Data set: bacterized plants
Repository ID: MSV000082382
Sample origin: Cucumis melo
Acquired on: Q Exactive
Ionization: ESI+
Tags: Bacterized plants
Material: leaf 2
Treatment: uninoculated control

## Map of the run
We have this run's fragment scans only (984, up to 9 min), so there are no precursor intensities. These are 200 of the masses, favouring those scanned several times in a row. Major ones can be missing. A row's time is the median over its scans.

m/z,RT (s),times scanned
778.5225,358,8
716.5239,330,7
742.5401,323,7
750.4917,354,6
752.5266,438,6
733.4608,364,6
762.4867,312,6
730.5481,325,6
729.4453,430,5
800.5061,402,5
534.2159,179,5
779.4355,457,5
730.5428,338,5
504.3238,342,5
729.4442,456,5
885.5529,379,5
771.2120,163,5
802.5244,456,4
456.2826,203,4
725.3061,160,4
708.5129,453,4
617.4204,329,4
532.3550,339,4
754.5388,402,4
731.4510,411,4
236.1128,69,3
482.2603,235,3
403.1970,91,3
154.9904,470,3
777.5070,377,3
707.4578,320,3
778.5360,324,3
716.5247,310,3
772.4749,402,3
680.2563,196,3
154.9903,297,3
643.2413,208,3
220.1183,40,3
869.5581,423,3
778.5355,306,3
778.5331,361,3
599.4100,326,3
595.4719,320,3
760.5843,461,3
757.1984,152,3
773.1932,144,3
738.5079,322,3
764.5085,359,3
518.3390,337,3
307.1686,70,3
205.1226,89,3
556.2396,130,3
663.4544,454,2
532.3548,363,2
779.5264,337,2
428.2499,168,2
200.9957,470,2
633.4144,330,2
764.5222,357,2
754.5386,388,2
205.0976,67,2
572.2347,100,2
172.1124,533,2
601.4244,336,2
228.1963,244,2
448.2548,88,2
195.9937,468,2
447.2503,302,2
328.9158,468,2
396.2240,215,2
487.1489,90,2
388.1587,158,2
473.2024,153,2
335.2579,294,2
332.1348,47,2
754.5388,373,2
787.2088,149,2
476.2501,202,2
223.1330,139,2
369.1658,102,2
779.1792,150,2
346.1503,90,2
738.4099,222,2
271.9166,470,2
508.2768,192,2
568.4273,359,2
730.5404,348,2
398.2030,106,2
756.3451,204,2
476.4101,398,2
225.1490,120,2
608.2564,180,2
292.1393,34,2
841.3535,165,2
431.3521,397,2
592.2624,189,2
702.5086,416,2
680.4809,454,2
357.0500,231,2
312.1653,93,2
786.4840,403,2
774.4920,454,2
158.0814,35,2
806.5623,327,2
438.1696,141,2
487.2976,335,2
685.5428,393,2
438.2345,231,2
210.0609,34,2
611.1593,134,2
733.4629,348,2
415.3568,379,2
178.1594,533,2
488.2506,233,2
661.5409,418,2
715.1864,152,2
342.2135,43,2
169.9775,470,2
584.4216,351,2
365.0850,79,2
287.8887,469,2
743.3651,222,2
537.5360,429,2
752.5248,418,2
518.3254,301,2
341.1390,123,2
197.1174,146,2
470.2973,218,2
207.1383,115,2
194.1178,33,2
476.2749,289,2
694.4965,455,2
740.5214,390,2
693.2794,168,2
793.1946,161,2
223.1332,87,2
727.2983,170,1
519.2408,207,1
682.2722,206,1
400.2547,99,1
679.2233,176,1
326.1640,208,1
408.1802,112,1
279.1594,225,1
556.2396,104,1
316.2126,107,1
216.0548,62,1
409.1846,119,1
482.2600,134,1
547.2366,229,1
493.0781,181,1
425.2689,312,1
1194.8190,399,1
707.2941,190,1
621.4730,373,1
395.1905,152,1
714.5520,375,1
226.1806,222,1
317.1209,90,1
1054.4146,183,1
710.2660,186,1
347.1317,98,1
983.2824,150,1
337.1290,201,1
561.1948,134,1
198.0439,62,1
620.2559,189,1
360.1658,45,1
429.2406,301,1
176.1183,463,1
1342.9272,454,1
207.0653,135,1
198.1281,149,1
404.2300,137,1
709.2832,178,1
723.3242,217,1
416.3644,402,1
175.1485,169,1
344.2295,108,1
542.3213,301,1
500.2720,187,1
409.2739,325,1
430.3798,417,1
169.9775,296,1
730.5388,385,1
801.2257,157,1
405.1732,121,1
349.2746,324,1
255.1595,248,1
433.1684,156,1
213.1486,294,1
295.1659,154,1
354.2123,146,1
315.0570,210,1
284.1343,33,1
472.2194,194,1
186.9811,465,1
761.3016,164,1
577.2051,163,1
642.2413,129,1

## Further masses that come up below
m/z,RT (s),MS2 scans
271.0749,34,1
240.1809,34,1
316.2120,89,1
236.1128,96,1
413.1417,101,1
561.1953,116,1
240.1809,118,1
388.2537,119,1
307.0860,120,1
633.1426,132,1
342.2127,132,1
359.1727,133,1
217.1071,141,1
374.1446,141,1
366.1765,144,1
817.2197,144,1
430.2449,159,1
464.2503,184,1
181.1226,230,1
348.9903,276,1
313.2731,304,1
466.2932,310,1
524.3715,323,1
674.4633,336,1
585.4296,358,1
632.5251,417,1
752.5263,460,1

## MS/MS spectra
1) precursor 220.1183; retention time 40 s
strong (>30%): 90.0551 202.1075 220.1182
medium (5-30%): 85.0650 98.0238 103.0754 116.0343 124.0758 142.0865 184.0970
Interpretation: Neutral formula C9H17NO5 ([M+H]+); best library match pantothenic acid, SMILES CC(C)(CO)C(O)C(=O)NCCC(=O)O. Belongs to Organooxygen compounds.
Peaks:
220.1182 C9H18NO5+ precursor
202.1075 C9H16NO4+
184.0970 C9H14NO3+
142.0865 C7H12NO2+
124.0758 C7H10NO+
116.0343 C4H6NO3+
103.0754 C5H11O2+
98.0238 C4H4NO2+
90.0551 C3H8NO2+
85.0650 C5H9O+

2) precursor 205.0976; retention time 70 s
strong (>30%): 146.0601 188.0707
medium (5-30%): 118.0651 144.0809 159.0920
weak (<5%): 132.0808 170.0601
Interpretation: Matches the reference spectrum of Tryptophan. Formula C11H12N2O2, ion [M+H]+, structure NC(Cc1c[nH]c2ccccc12)C(=O)O. The spectrum does not separate it from O=C(O)CNCc1c[nH]c2ccccc12.
Peaks:
188.0707 C11H10NO2+
170.0601 C11H8NO+
159.0920 C10H11N2+
146.0601 C9H8NO+
144.0809 C10H10N+
132.0808 C9H10N+
118.0651 C8H8N+

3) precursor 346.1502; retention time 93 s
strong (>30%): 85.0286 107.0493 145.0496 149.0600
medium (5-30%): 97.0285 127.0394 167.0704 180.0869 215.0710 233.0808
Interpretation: [M+NH4]+ of C15H20O8; a weak lead is O=C(O)CCc1ccc(OC2OC(CO)C(O)C(O)C2O)cc1 or something close to it. Estimated probability 0.59. Class: Organooxygen compounds.
Peaks:
233.0808 C13H13O4+
215.0710 C13H11O3+
180.0869 C6H14NO5+
167.0704 C9H11O3+
149.0600 C9H9O2+
145.0496 C6H9O4+
127.0394 C6H7O3+
107.0493 C7H7O+
97.0285 C5H5O2+
85.0286 C4H5O2+

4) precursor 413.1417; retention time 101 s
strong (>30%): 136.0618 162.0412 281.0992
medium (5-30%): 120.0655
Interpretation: Likely N6-Threonylcarbamoyladenosine, CC(O)C(NC(=O)Nc1ncnc2c1ncn2C1OC(CO)C(O)C1O)C(=O)O (C15H20N6O8, [M+H]+). Estimated probability 0.76. Class: Purine nucleosides.
Structure candidates for C15H20N6O8 [M+H]+, most likely first:
76% N6-Threonylcarbamoyladenosine, CC(O)C(NC(=O)Nc1ncnc2c1ncn2C1OC(CO)C(O)C1O)C(=O)O
24% none of these
Peaks:
281.0992 C10H13N6O4+
162.0412 C6H4N5O+
136.0618 C5H6N5+ protonated adenine
120.0655 C4H10NO3+

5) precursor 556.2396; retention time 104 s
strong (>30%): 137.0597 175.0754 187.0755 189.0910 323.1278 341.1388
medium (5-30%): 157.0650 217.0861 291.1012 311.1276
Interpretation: [M+NH4]+ of C26H34O12; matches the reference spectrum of COc1cc(C(O)C2COC(c3ccc(OC4OC(CO)C(O)C(O)C4O)c(OC)c3)C2CO)ccc1O. Stereochemistry is not determined.
Peaks:
291.1012 C19H15O3+
217.0861 C13H13O3+
189.0910 C12H13O2+
187.0755 C12H11O2+
175.0754 C11H11O2+
157.0650 C11H9O+
137.0597 C8H9O2+

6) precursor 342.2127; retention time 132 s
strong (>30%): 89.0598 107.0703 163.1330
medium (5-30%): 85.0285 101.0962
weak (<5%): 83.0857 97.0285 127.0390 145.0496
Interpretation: [M+NH4]+ of C14H28O8; probably CCCCOCCOCCOC1OC(CO)C(O)C(O)C1O or a near isomer. Estimated probability 0.74. Class: Organooxygen compounds.
Peaks:
163.1330 C8H19O3+
107.0703 C4H11O3+
101.0962 C6H13O+
89.0598 C4H9O2+
85.0285 C4H5O2+

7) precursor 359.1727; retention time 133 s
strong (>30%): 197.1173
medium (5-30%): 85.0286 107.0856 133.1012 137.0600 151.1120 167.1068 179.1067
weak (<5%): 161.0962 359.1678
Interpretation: [M+H]+ of C17H26O8; a weak lead is CC1(C)CC(OC2OC(CO)C(O)C(O)C2O)CC2(C)OC(=O)C=C12 or something close to it. Estimated probability 0.59. Class: Organooxygen compounds.
Peaks:
359.1678 C17H27O8+ precursor
197.1173 C11H17O3+
179.1067 C11H15O2+
167.1068 C10H15O2+
151.1120 C10H15O+
137.0600 C8H9O2+
133.1012 C10H13+
107.0856 C8H11+
85.0286 C4H5O2+

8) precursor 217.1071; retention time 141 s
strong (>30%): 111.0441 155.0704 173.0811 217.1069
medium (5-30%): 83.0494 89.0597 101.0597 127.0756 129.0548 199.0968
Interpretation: Tentatively Lactone G (AA-DEG), O=C1CCCCC(=O)OCCOCCO1 (C10H16O5, [M+H]+). Estimated probability 0.62.
Structure candidates for C10H16O5 [M+H]+, most likely first:
62% Lactone G (AA-DEG), O=C1CCCCC(=O)OCCOCCO1
38% none of these
Peaks:
217.1069 C10H17O5+ precursor
199.0968 C10H15O4+
173.0811 C8H13O4+
155.0704 C8H11O3+
129.0548 C6H9O3+
127.0756 C7H11O2+
111.0441 C6H7O2+
101.0597 C5H9O2+
89.0597 C4H9O2+
83.0494 C5H7O+

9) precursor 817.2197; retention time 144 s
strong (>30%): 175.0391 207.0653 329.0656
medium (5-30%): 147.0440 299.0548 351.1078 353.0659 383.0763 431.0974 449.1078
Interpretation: [M+H]+ of C38H40O20; a weak lead is 7-O-(6-sinapoylglucosyl)isoorientin, COc1cc(C=CC(=O)OCC2OC(Oc3cc4oc(-c5ccc(O)c(O)c5)cc(=O)c4c(O)c3C3OC(CO)C(O)C(O)C3O)C(O)C(O)C2O)cc(OC)c1O or something close to it. Estimated probability 0.53. Class: Flavonoids.
Structure candidates for C38H40O20 [M+H]+, most likely first:
27% 7-O-(6-sinapoylglucosyl)isoorientin, COc1cc(C=CC(=O)OCC2OC(Oc3cc4oc(-c5ccc(O)c(O)c5)cc(=O)c4c(O)c3C3OC(CO)C(O)C(O)C3O)C(O)C(O)C2O)cc(OC)c1O
73% none of these
Peaks:
449.1078 C21H21O11+
431.0974 C21H19O10+
383.0763 C20H15O8+
353.0659 C19H13O7+
351.1078 C17H19O8+
329.0656 C17H13O7+
299.0548 C16H11O6+
207.0653 C11H11O4+
175.0391 C10H7O3+
147.0440 C9H7O2+

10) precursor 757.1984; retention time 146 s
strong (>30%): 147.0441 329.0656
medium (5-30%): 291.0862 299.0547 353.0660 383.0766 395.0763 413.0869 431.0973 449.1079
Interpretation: [M+H]+ of C36H36O18: Isoorientin 2''-[p-coumaroyl-(->6)-glucoside], O=C(C=Cc1ccc(O)cc1)OCC1OC(OC2C(c3c(O)cc4oc(-c5ccc(O)c(O)c5)cc(=O)c4c3O)OC(CO)C(O)C2O)C(O)C(O)C1O, or an isomer much like it. Estimated probability 0.99. Class: Flavonoids.
Structure candidates for C36H36O18 [M+H]+, most likely first:
10% Isoorientin 2''-[p-coumaroyl-(->6)-glucoside], O=C(C=Cc1ccc(O)cc1)OCC1OC(OC2C(c3c(O)cc4oc(-c5ccc(O)c(O)c5)cc(=O)c4c3O)OC(CO)C(O)C2O)C(O)C(O)C1O
7% O=C(C=Cc1ccc(O)cc1)OCC1OC(Oc2cc3oc(-c4ccc(O)c(O)c4)cc(=O)c3c(O)c2C2OC(CO)C(O)C(O)C2O)C(O)C(O)C1O (in silico)
83% none of these
Peaks:
449.1079 C21H21O11+
431.0973 C21H19O10+
413.0869 C21H17O9+
395.0763 C21H15O8+
383.0766 C20H15O8+
353.0660 C19H13O7+
329.0656 C17H13O7+
299.0547 C16H11O6+
291.0862 C15H15O6+
147.0441 C9H7O2+

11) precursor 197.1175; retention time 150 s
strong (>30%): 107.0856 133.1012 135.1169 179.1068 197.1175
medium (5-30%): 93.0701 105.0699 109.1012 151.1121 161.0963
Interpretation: [M+H]+, C11H16O3, CC1(C)CC(O)CC2(C)OC(=O)C=C12, Loliolide [level 2] Isomers are not excluded. Belongs to Benzofurans.
Peaks:
197.1175 C11H17O3+ precursor
179.1068 C11H15O2+
161.0963 C11H13O+
151.1121 C10H15O+
135.1169 C10H15+
133.1012 C10H13+
109.1012 C8H13+
107.0856 C8H11+
105.0699 C8H9+
93.0701 C7H9+

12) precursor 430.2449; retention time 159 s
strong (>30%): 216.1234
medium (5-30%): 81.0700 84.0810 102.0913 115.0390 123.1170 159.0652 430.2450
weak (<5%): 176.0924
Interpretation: Likely COC(=O)CCC(=O)OCCN1C(C)(C)CC(OC(=O)CCC(=O)OC)CC1(C)C (C21H35NO8, [M+H]+). Estimated probability 0.78. Class: Carboxylic acids and derivatives.
Structure candidates for C21H35NO8 [M+H]+, most likely first:
78% COC(=O)CCC(=O)OCCN1C(C)(C)CC(OC(=O)CCC(=O)OC)CC1(C)C
22% none of these
Peaks:
430.2450 C21H36NO8+ precursor
216.1234 C10H18NO4+
159.0652 C7H11O4+
123.1170 C9H15+
115.0390 C5H7O3+
102.0913 C5H12NO+
84.0810 C5H10N+ tetrahydropyridinium (piperidine type)
81.0700 C6H9+

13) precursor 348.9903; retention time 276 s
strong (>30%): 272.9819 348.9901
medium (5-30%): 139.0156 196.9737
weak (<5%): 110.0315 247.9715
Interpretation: [M+Na]+ of C9H18Cl3O4P; probably Tris(1-chloro-2-propyl)phosphate, CC(CCl)OP(=O)(OC(C)CCl)OC(C)CCl or a near isomer. Estimated probability 0.76. Class: Organic phosphoric acids and derivatives.
Structure candidates for C9H18Cl3O4P [M+Na]+, most likely first:
48% Tris(1-chloro-2-propyl)phosphate, CC(CCl)OP(=O)(OC(C)CCl)OC(C)CCl
7% Tris(3-chloropropyl) phosphate, O=P(OCCCCl)(OCCCCl)OCCCCl
6% bis(1-chloropropan-2-yl) 2-chloropropyl phosphate, CC(Cl)COP(=O)(OC(C)CCl)OC(C)CCl
6% Tris(2-chloropropyl) phosphate, CC(Cl)COP(=O)(OCC(C)Cl)OCC(C)Cl
33% none of these

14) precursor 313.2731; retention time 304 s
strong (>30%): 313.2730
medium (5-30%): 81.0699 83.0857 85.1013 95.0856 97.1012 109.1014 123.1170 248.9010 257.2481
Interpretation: Probably MG 16:0, C19H38O4, as [M+H-H2O]+. Estimated probability 0.80.
Peaks:
313.2730 C19H37O3+ precursor
257.2481 C16H33O2+
123.1170 C9H15+
109.1014 C8H13+
97.1012 C7H13+
95.0856 C7H11+
85.1013 C6H13+
83.0857 C6H11+
81.0699 C6H9+

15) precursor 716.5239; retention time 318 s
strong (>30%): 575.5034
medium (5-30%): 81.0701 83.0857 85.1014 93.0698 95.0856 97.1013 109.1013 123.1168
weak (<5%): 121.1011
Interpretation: Level 3: PE 34:2 | C39H74NO8P | [M+H]+. Sum composition; the individual chains are not resolved.
Peaks:
575.5034 C37H67O4+
123.1168 C9H15+
121.1011 C9H13+
109.1013 C8H13+
97.1013 C7H13+
95.0856 C7H11+
93.0698 C7H9+
85.1014 C6H13+
83.0857 C6H11+
81.0701 C6H9+

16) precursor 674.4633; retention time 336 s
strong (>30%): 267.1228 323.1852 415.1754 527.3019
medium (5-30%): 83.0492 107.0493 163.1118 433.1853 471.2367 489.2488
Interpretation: Likely CC(C)(C)c1cc(CCC(=O)OCC(CO)(CO)COC(=O)CCc2cc(C(C)(C)C)c(O)c(C(C)(C)C)c2)cc(C(C)(C)C)c1O (C39H60O8, [M+NH4]+). Estimated probability 0.77. Class: Benzene and substituted derivatives.
Structure candidates for C39H60O8 [M+NH4]+, most likely first:
77% CC(C)(C)c1cc(CCC(=O)OCC(CO)(CO)COC(=O)CCc2cc(C(C)(C)C)c(O)c(C(C)(C)C)c2)cc(C(C)(C)C)c1O
23% none of these
Peaks:
489.2488 C27H37O8+
433.1853 C23H29O8+
323.1852 C18H27O5+
267.1228 C14H19O5+
163.1118 C11H15O+
107.0493 C7H7O+ hydroxybenzyl
83.0492 C5H7O+

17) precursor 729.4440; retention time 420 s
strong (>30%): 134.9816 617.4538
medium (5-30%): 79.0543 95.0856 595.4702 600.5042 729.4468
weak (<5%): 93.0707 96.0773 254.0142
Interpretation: [M+Na]+ of C40H67O8P; probably CCC=CCC=CCC=CCCCCCCCC(=O)OCC(COP(=O)(O)OC)OC(=O)CCCCCCCC=CCC=CCC=CCC or a near isomer. A better scan would help confirm this. Estimated probability 0.76.
Structure candidates for C40H67O8P [M+Na]+, most likely first:
37% CCC=CCC=CCC=CCCCCCCCC(=O)OCC(COP(=O)(O)OC)OC(=O)CCCCCCCC=CCC=CCC=CCC
5% CCC=CCC=CCC=CCC=CCCCCCCC(=O)OC(COC(=O)CCCCCCCC=CCC=CCCC)COP(=O)(O)OC
58% none of these
Peaks:
729.4468 C40H67NaO8P+ precursor
134.9816 CH5NaO4P+
95.0856 C7H11+
93.0707 C7H9+
79.0543 C6H7+

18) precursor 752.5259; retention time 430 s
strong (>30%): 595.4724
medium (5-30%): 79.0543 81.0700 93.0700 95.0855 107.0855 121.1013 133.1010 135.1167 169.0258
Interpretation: [M+NH4]+ of C42H71O8P; a weak lead is CCC=CCC=CCC=CCC=CCCCCC(=O)OC(COC(=O)CCCCCCCC=CCC=CCCCCCC)COP(=O)(O)OCC or something close to it. Estimated probability 0.52.
Peaks:
169.0258 C4H10O5P+
135.1167 C10H15+
133.1010 C10H13+
121.1013 C9H13+
107.0855 C8H11+
95.0855 C7H11+
93.0700 C7H9+
81.0700 C6H9+
79.0543 C6H7+

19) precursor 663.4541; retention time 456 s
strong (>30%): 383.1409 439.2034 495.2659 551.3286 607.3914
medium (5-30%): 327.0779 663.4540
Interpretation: Putatively Tris(2,4-di-tert-butylphenyl)phosphate (C42H63O4P, [M+H]+): C(C)(C)(C)c1ccc(OP(=O)(Oc2ccc(C(C)(C)C)cc2C(C)(C)C)Oc2ccc(C(C)(C)C)cc2C(C)(C)C)c(C(C)(C)C)c1. (Organic acids and derivatives / Organic phosphoric acids and derivatives).
Peaks:
663.4540 C42H64O4P+ precursor
607.3914 C38H56O4P+
551.3286 C34H48O4P+
495.2659 C30H40O4P+
439.2034 C26H32O4P+
383.1409 C22H24O4P+

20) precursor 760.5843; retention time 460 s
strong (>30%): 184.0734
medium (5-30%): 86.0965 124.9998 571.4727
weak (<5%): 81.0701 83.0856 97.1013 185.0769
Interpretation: PC 34:1, C42H82NO8P, [M+H]+; phosphatidylcholine by its class-specific fragments. Only the total of carbons and double bonds is known.
Peaks:
184.0734 C5H15NO4P+
124.9998 C2H6O4P+
86.0965 C5H12N+

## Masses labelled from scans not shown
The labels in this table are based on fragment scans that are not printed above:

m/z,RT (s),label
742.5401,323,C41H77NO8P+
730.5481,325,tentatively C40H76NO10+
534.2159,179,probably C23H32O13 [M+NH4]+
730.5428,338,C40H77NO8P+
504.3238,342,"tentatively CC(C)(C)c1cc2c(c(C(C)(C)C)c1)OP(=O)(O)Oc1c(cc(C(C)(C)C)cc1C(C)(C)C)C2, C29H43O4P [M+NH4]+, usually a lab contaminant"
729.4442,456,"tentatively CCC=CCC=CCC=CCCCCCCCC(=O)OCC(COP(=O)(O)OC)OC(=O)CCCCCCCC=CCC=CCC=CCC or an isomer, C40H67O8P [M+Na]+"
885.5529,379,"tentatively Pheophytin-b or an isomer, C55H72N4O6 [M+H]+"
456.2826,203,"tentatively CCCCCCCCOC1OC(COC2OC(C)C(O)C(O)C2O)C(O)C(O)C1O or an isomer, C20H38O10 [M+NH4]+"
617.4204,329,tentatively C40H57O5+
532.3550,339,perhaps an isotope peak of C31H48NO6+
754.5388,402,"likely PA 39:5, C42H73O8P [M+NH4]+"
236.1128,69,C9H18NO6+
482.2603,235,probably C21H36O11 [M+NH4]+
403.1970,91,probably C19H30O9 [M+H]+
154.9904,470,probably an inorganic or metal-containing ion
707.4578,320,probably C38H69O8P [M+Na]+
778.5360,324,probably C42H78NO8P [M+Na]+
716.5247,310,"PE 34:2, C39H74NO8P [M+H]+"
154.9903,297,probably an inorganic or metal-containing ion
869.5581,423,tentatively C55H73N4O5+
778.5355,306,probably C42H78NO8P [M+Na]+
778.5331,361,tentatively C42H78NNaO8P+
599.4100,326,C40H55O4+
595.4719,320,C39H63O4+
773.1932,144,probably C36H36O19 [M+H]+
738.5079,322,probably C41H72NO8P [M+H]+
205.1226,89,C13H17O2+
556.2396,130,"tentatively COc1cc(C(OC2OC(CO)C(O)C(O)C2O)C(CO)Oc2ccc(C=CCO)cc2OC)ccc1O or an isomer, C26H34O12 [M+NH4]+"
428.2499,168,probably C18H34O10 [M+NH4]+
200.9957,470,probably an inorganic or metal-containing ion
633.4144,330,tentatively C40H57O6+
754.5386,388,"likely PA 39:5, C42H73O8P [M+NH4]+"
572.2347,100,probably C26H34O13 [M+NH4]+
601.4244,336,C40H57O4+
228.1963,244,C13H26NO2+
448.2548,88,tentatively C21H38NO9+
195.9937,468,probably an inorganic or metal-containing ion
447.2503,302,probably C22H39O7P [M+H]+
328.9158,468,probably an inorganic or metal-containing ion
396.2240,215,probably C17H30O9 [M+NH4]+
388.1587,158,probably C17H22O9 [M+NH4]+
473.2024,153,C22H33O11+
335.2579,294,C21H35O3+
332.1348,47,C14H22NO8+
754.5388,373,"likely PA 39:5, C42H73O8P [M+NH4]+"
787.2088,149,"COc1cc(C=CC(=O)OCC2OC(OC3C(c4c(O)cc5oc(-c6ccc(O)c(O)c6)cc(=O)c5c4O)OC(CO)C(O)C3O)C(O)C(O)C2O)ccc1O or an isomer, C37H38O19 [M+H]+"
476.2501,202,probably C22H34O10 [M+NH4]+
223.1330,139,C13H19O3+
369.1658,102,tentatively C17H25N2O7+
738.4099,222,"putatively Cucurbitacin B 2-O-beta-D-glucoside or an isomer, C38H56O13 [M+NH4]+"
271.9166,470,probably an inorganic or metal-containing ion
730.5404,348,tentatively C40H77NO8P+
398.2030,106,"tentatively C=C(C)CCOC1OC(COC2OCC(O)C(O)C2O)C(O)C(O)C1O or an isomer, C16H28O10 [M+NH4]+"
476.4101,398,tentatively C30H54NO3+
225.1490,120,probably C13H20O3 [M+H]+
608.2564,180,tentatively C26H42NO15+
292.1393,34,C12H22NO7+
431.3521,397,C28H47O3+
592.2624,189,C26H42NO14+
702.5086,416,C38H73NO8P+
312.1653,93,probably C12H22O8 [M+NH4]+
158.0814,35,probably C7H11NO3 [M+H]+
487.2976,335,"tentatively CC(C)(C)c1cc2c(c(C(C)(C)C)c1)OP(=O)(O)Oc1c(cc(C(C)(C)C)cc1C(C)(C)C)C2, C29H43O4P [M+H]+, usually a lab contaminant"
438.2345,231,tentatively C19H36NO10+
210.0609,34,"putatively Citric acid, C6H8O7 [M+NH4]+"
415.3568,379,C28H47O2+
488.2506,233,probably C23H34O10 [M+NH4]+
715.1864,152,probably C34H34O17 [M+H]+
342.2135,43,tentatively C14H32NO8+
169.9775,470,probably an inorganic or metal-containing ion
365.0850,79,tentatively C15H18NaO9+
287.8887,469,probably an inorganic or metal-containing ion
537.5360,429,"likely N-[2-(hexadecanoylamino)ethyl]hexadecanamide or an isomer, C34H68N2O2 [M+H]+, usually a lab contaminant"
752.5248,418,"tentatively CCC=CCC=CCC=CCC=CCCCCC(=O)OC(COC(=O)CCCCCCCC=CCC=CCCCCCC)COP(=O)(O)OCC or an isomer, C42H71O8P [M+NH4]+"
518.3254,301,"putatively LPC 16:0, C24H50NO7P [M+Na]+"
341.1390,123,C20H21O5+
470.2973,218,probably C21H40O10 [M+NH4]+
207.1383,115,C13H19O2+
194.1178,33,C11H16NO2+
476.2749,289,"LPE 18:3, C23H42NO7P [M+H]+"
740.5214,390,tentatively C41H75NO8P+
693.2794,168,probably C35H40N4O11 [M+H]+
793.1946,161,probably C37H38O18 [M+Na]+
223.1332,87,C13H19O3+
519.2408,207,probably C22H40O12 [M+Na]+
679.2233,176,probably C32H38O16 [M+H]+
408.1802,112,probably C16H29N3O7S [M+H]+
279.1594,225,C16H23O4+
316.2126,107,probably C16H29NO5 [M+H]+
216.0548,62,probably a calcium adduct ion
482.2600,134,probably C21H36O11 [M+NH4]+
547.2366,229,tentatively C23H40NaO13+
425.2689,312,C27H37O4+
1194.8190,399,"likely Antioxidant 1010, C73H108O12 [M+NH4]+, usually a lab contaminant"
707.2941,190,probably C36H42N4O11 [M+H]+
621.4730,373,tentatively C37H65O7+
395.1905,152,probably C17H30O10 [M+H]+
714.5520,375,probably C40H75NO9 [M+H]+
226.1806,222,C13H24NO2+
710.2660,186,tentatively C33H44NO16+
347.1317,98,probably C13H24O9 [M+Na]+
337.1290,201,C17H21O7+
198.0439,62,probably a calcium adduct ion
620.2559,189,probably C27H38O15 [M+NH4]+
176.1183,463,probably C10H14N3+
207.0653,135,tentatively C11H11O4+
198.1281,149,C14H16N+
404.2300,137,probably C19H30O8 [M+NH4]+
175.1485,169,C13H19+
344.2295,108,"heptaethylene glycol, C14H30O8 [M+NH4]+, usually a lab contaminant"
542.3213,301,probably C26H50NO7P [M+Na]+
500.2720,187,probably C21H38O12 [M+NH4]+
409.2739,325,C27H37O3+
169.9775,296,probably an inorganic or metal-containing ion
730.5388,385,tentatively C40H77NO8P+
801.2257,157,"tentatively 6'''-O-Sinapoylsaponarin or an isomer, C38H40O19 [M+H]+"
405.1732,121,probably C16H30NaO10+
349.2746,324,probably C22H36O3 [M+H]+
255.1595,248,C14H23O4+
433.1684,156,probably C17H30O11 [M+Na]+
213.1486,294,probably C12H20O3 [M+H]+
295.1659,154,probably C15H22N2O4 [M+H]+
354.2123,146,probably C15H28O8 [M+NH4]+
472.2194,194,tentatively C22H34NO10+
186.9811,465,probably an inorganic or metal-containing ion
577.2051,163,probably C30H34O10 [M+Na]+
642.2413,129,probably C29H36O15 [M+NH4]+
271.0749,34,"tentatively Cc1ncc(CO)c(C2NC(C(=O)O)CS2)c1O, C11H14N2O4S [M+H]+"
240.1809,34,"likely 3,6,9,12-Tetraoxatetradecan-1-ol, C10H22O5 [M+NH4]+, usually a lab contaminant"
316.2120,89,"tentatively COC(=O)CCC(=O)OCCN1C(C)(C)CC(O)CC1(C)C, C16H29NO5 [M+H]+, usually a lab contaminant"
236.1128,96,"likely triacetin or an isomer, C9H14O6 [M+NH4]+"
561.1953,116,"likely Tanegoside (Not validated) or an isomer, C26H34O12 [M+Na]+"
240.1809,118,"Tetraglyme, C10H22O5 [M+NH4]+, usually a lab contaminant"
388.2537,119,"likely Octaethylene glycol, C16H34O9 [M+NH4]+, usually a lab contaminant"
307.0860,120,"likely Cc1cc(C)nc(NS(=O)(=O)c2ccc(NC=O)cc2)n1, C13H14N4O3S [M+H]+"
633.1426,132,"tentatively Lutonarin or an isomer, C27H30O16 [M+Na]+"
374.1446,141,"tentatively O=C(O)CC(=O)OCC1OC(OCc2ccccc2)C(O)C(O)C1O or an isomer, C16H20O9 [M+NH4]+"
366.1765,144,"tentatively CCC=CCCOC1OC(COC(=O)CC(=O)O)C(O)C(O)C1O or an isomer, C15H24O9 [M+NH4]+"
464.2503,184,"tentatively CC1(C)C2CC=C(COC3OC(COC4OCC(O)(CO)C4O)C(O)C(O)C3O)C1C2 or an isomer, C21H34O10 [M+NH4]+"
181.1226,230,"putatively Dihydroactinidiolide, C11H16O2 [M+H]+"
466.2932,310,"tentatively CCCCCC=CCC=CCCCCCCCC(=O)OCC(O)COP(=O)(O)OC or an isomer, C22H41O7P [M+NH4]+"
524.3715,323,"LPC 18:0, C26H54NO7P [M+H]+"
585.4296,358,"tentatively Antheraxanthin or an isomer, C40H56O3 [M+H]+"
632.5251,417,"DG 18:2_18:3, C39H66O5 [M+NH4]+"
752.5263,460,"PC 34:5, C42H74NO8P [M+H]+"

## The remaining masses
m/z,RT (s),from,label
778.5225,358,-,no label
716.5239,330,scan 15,"PE 34:2, C39H74NO8P [M+H]+"
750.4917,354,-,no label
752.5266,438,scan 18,"tentatively CCC=CCC=CCC=CCC=CCCCCC(=O)OC(COC(=O)CCCCCCCC=CCC=CCCCCCC)COP(=O)(O)OCC or an isomer, C42H71O8P [M+NH4]+"
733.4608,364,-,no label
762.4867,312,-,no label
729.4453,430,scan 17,"likely CCC=CCC=CCC=CCCCCCCCC(=O)OCC(COP(=O)(O)OC)OC(=O)CCCCCCCC=CCC=CCC=CCC or an isomer, C40H67O8P [M+Na]+"
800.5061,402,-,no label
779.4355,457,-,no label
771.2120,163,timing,probably [M+H]+ of the molecule that gives 793.1946 (C37H38O18)
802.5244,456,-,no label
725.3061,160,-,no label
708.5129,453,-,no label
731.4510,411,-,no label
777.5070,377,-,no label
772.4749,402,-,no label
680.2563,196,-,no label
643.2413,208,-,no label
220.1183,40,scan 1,"putatively pantothenic acid, C9H17NO5 [M+H]+"
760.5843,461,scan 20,"PC 34:1, C42H82NO8P [M+H]+"
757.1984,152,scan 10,"Isoorientin 2''-[p-coumaroyl-(->6)-glucoside] or an isomer, C36H36O18 [M+H]+"
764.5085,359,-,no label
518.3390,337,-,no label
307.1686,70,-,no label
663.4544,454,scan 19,"putatively Tris(2,4-di-tert-butylphenyl)phosphate, C42H63O4P [M+H]+, usually a lab contaminant"
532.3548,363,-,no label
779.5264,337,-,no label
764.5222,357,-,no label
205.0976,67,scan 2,"putatively Tryptophan or an isomer, C11H12N2O2 [M+H]+"
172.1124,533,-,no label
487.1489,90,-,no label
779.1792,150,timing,probably [M+Na]+ of the molecule that gives 757.1984 (C36H36O18)
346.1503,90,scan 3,"tentatively O=C(O)CCc1ccc(OC2OC(CO)C(O)C(O)C2O)cc1 or an isomer, C15H20O8 [M+NH4]+"
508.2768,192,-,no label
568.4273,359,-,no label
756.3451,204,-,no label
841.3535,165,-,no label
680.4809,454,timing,"probably [M+NH4]+ of the molecule that gives 663.4544 (putatively Tris(2,4-di-tert-butylphenyl)phosphate), usually a lab contaminant"
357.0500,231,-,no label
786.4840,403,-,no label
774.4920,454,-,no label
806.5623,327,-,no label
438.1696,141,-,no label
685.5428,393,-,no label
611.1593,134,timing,probably [M+H]+ of the molecule that gives 633.1426 (tentatively Lutonarin or an isomer)
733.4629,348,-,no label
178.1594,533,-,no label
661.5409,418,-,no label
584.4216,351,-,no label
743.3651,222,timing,probably [M+Na]+ of the molecule that gives 738.4099 (putatively Cucurbitacin B 2-O-beta-D-glucoside or an isomer)
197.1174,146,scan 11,"putatively Loliolide, C11H16O3 [M+H]+"
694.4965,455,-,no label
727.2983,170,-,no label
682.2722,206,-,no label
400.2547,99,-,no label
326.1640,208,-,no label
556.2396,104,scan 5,"putatively COc1cc(C(O)C2COC(c3ccc(OC4OC(CO)C(O)C(O)C4O)c(OC)c3)C2CO)ccc1O or an isomer, C26H34O12 [M+NH4]+"
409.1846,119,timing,"probably [M+K]+ of the molecule that gives 388.2537 (likely Octaethylene glycol), usually a lab contaminant"
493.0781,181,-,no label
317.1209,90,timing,probably [M+Na]+ of the molecule that gives 312.1653 (C12H22O8)
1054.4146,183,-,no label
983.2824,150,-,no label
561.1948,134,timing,probably [M+Na]+ of the molecule that gives 556.2396 (C26H34O12)
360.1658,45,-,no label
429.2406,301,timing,probably [M+H-H2O]+ of the molecule that gives 447.2503 (C22H39O7P)
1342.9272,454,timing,"probably [2M+NH4]+ of the molecule that gives 663.4544 (putatively Tris(2,4-di-tert-butylphenyl)phosphate), usually a lab contaminant"
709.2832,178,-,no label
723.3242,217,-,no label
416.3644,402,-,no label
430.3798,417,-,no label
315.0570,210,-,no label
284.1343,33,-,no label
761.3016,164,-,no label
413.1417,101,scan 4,"likely N6-Threonylcarbamoyladenosine, C15H20N6O8 [M+H]+"
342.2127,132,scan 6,"likely CCCCOCCOCCOC1OC(CO)C(O)C(O)C1O or an isomer, C14H28O8 [M+NH4]+, usually a lab contaminant"
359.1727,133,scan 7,"tentatively CC1(C)CC(OC2OC(CO)C(O)C(O)C2O)CC2(C)OC(=O)C=C12 or an isomer, C17H26O8 [M+H]+"
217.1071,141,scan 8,"tentatively Lactone G (AA-DEG), C10H16O5 [M+H]+, usually a lab contaminant"
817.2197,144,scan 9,"tentatively 7-O-(6-sinapoylglucosyl)isoorientin or an isomer, C38H40O20 [M+H]+"
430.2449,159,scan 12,"likely COC(=O)CCC(=O)OCCN1C(C)(C)CC(OC(=O)CCC(=O)OC)CC1(C)C, C21H35NO8 [M+H]+, usually a lab contaminant"
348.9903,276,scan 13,"likely Tris(1-chloro-2-propyl)phosphate or an isomer, C9H18Cl3O4P [M+Na]+, usually a lab contaminant"
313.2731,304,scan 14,"likely MG 16:0, C19H38O4 [M+H-H2O]+"
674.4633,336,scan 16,"likely CC(C)(C)c1cc(CCC(=O)OCC(CO)(CO)COC(=O)CCc2cc(C(C)(C)C)c(O)c(C(C)(C)C)c2)cc(C(C)(C)C)c1O, C39H60O8 [M+NH4]+, usually a lab contaminant"

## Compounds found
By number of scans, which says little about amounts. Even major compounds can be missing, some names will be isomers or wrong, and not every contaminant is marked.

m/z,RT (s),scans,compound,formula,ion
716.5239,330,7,PE 34:2,C39H74NO8P,[M+H]+
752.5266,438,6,tentatively CCC=CCC=CCC=CCC=CCCCCC(=O)OC(COC(=O)CCCCCCCC=CCC=CCCCCCC)COP(=O)(O)OCC or an isomer,C42H71O8P,[M+NH4]+
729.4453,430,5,likely CCC=CCC=CCC=CCCCCCCCC(=O)OCC(COP(=O)(O)OC)OC(=O)CCCCCCCC=CCC=CCC=CCC or an isomer,C40H67O8P,[M+Na]+
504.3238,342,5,"tentatively CC(C)(C)c1cc2c(c(C(C)(C)C)c1)OP(=O)(O)Oc1c(cc(C(C)(C)C)cc1C(C)(C)C)C2, usually a lab contaminant",C29H43O4P,[M+NH4]+
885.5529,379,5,tentatively Pheophytin-b or an isomer,C55H72N4O6,[M+H]+
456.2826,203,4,tentatively CCCCCCCCOC1OC(COC2OC(C)C(O)C(O)C2O)C(O)C(O)C1O or an isomer,C20H38O10,[M+NH4]+
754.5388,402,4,likely PA 39:5,C42H73O8P,[M+NH4]+
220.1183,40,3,putatively pantothenic acid,C9H17NO5,[M+H]+
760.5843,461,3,PC 34:1,C42H82NO8P,[M+H]+
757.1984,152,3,Isoorientin 2''-[p-coumaroyl-(->6)-glucoside] or an isomer,C36H36O18,[M+H]+
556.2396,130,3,tentatively COc1cc(C(OC2OC(CO)C(O)C(O)C2O)C(CO)Oc2ccc(C=CCO)cc2OC)ccc1O or an isomer,C26H34O12,[M+NH4]+
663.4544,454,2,"putatively Tris(2,4-di-tert-butylphenyl)phosphate, usually a lab contaminant",C42H63O4P,[M+H]+
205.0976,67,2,putatively Tryptophan or an isomer,C11H12N2O2,[M+H]+
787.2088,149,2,COc1cc(C=CC(=O)OCC2OC(OC3C(c4c(O)cc5oc(-c6ccc(O)c(O)c6)cc(=O)c5c4O)OC(CO)C(O)C3O)C(O)C(O)C2O)ccc1O or an isomer,C37H38O19,[M+H]+
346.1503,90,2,tentatively O=C(O)CCc1ccc(OC2OC(CO)C(O)C(O)C2O)cc1 or an isomer,C15H20O8,[M+NH4]+
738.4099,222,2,putatively Cucurbitacin B 2-O-beta-D-glucoside or an isomer,C38H56O13,[M+NH4]+
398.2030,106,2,tentatively C=C(C)CCOC1OC(COC2OCC(O)C(O)C2O)C(O)C(O)C1O or an isomer,C16H28O10,[M+NH4]+
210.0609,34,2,putatively Citric acid,C6H8O7,[M+NH4]+
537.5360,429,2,"likely N-[2-(hexadecanoylamino)ethyl]hexadecanamide or an isomer, usually a lab contaminant",C34H68N2O2,[M+H]+
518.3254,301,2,putatively LPC 16:0,C24H50NO7P,[M+Na]+
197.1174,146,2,putatively Loliolide,C11H16O3,[M+H]+
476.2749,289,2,LPE 18:3,C23H42NO7P,[M+H]+
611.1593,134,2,tentatively Lutonarin or an isomer,C27H30O16,probably [M+H]+
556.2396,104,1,putatively COc1cc(C(O)C2COC(c3ccc(OC4OC(CO)C(O)C(O)C4O)c(OC)c3)C2CO)ccc1O or an isomer,C26H34O12,[M+NH4]+
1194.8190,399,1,"likely Antioxidant 1010, usually a lab contaminant",C73H108O12,[M+NH4]+
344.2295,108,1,"heptaethylene glycol, usually a lab contaminant",C14H30O8,[M+NH4]+
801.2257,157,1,tentatively 6'''-O-Sinapoylsaponarin or an isomer,C38H40O19,[M+H]+
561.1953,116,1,likely Tanegoside (Not validated) or an isomer,C26H34O12,[M+Na]+
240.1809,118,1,"Tetraglyme, usually a lab contaminant",C10H22O5,[M+NH4]+
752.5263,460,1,PC 34:5,C42H74NO8P,[M+H]+
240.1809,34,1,"likely 3,6,9,12-Tetraoxatetradecan-1-ol, usually a lab contaminant",C10H22O5,[M+NH4]+
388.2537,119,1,"likely Octaethylene glycol, usually a lab contaminant",C16H34O9,[M+NH4]+
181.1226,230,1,putatively Dihydroactinidiolide,C11H16O2,[M+H]+
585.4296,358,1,tentatively Antheraxanthin or an isomer,C40H56O3,[M+H]+
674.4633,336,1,"likely CC(C)(C)c1cc(CCC(=O)OCC(CO)(CO)COC(=O)CCc2cc(C(C)(C)C)c(O)c(C(C)(C)C)c2)cc(C(C)(C)C)c1O, usually a lab contaminant",C39H60O8,[M+NH4]+
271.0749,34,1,tentatively Cc1ncc(CO)c(C2NC(C(=O)O)CS2)c1O,C11H14N2O4S,[M+H]+
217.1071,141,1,"tentatively Lactone G (AA-DEG), usually a lab contaminant",C10H16O5,[M+H]+
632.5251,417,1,DG 18:2_18:3,C39H66O5,[M+NH4]+
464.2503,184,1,tentatively CC1(C)C2CC=C(COC3OC(COC4OCC(O)(CO)C4O)C(O)C(O)C3O)C1C2 or an isomer,C21H34O10,[M+NH4]+
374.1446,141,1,tentatively O=C(O)CC(=O)OCC1OC(OCc2ccccc2)C(O)C(O)C1O or an isomer,C16H20O9,[M+NH4]+
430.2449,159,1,"likely COC(=O)CCC(=O)OCCN1C(C)(C)CC(OC(=O)CCC(=O)OC)CC1(C)C, usually a lab contaminant",C21H35NO8,[M+H]+
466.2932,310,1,tentatively CCCCCC=CCC=CCCCCCCCC(=O)OCC(O)COP(=O)(O)OC or an isomer,C22H41O7P,[M+NH4]+
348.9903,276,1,"likely Tris(1-chloro-2-propyl)phosphate or an isomer, usually a lab contaminant",C9H18Cl3O4P,[M+Na]+
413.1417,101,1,likely N6-Threonylcarbamoyladenosine,C15H20N6O8,[M+H]+
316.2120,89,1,"tentatively COC(=O)CCC(=O)OCCN1C(C)(C)CC(O)CC1(C)C, usually a lab contaminant",C16H29NO5,[M+H]+
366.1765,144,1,tentatively CCC=CCCOC1OC(COC(=O)CC(=O)O)C(O)C(O)C1O or an isomer,C15H24O9,[M+NH4]+
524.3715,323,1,LPC 18:0,C26H54NO7P,[M+H]+
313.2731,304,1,likely MG 16:0,C19H38O4,[M+H-H2O]+
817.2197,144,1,tentatively 7-O-(6-sinapoylglucosyl)isoorientin or an isomer,C38H40O20,[M+H]+
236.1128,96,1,likely triacetin or an isomer,C9H14O6,[M+NH4]+
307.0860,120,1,likely Cc1cc(C)nc(NS(=O)(=O)c2ccc(NC=O)cc2)n1,C13H14N4O3S,[M+H]+
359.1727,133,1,tentatively CC1(C)CC(OC2OC(CO)C(O)C(O)C2O)CC2(C)OC(=O)C=C12 or an isomer,C17H26O8,[M+H]+
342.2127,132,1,"likely CCCCOCCOCCOC1OC(CO)C(O)C(O)C1O or an isomer, usually a lab contaminant",C14H28O8,[M+NH4]+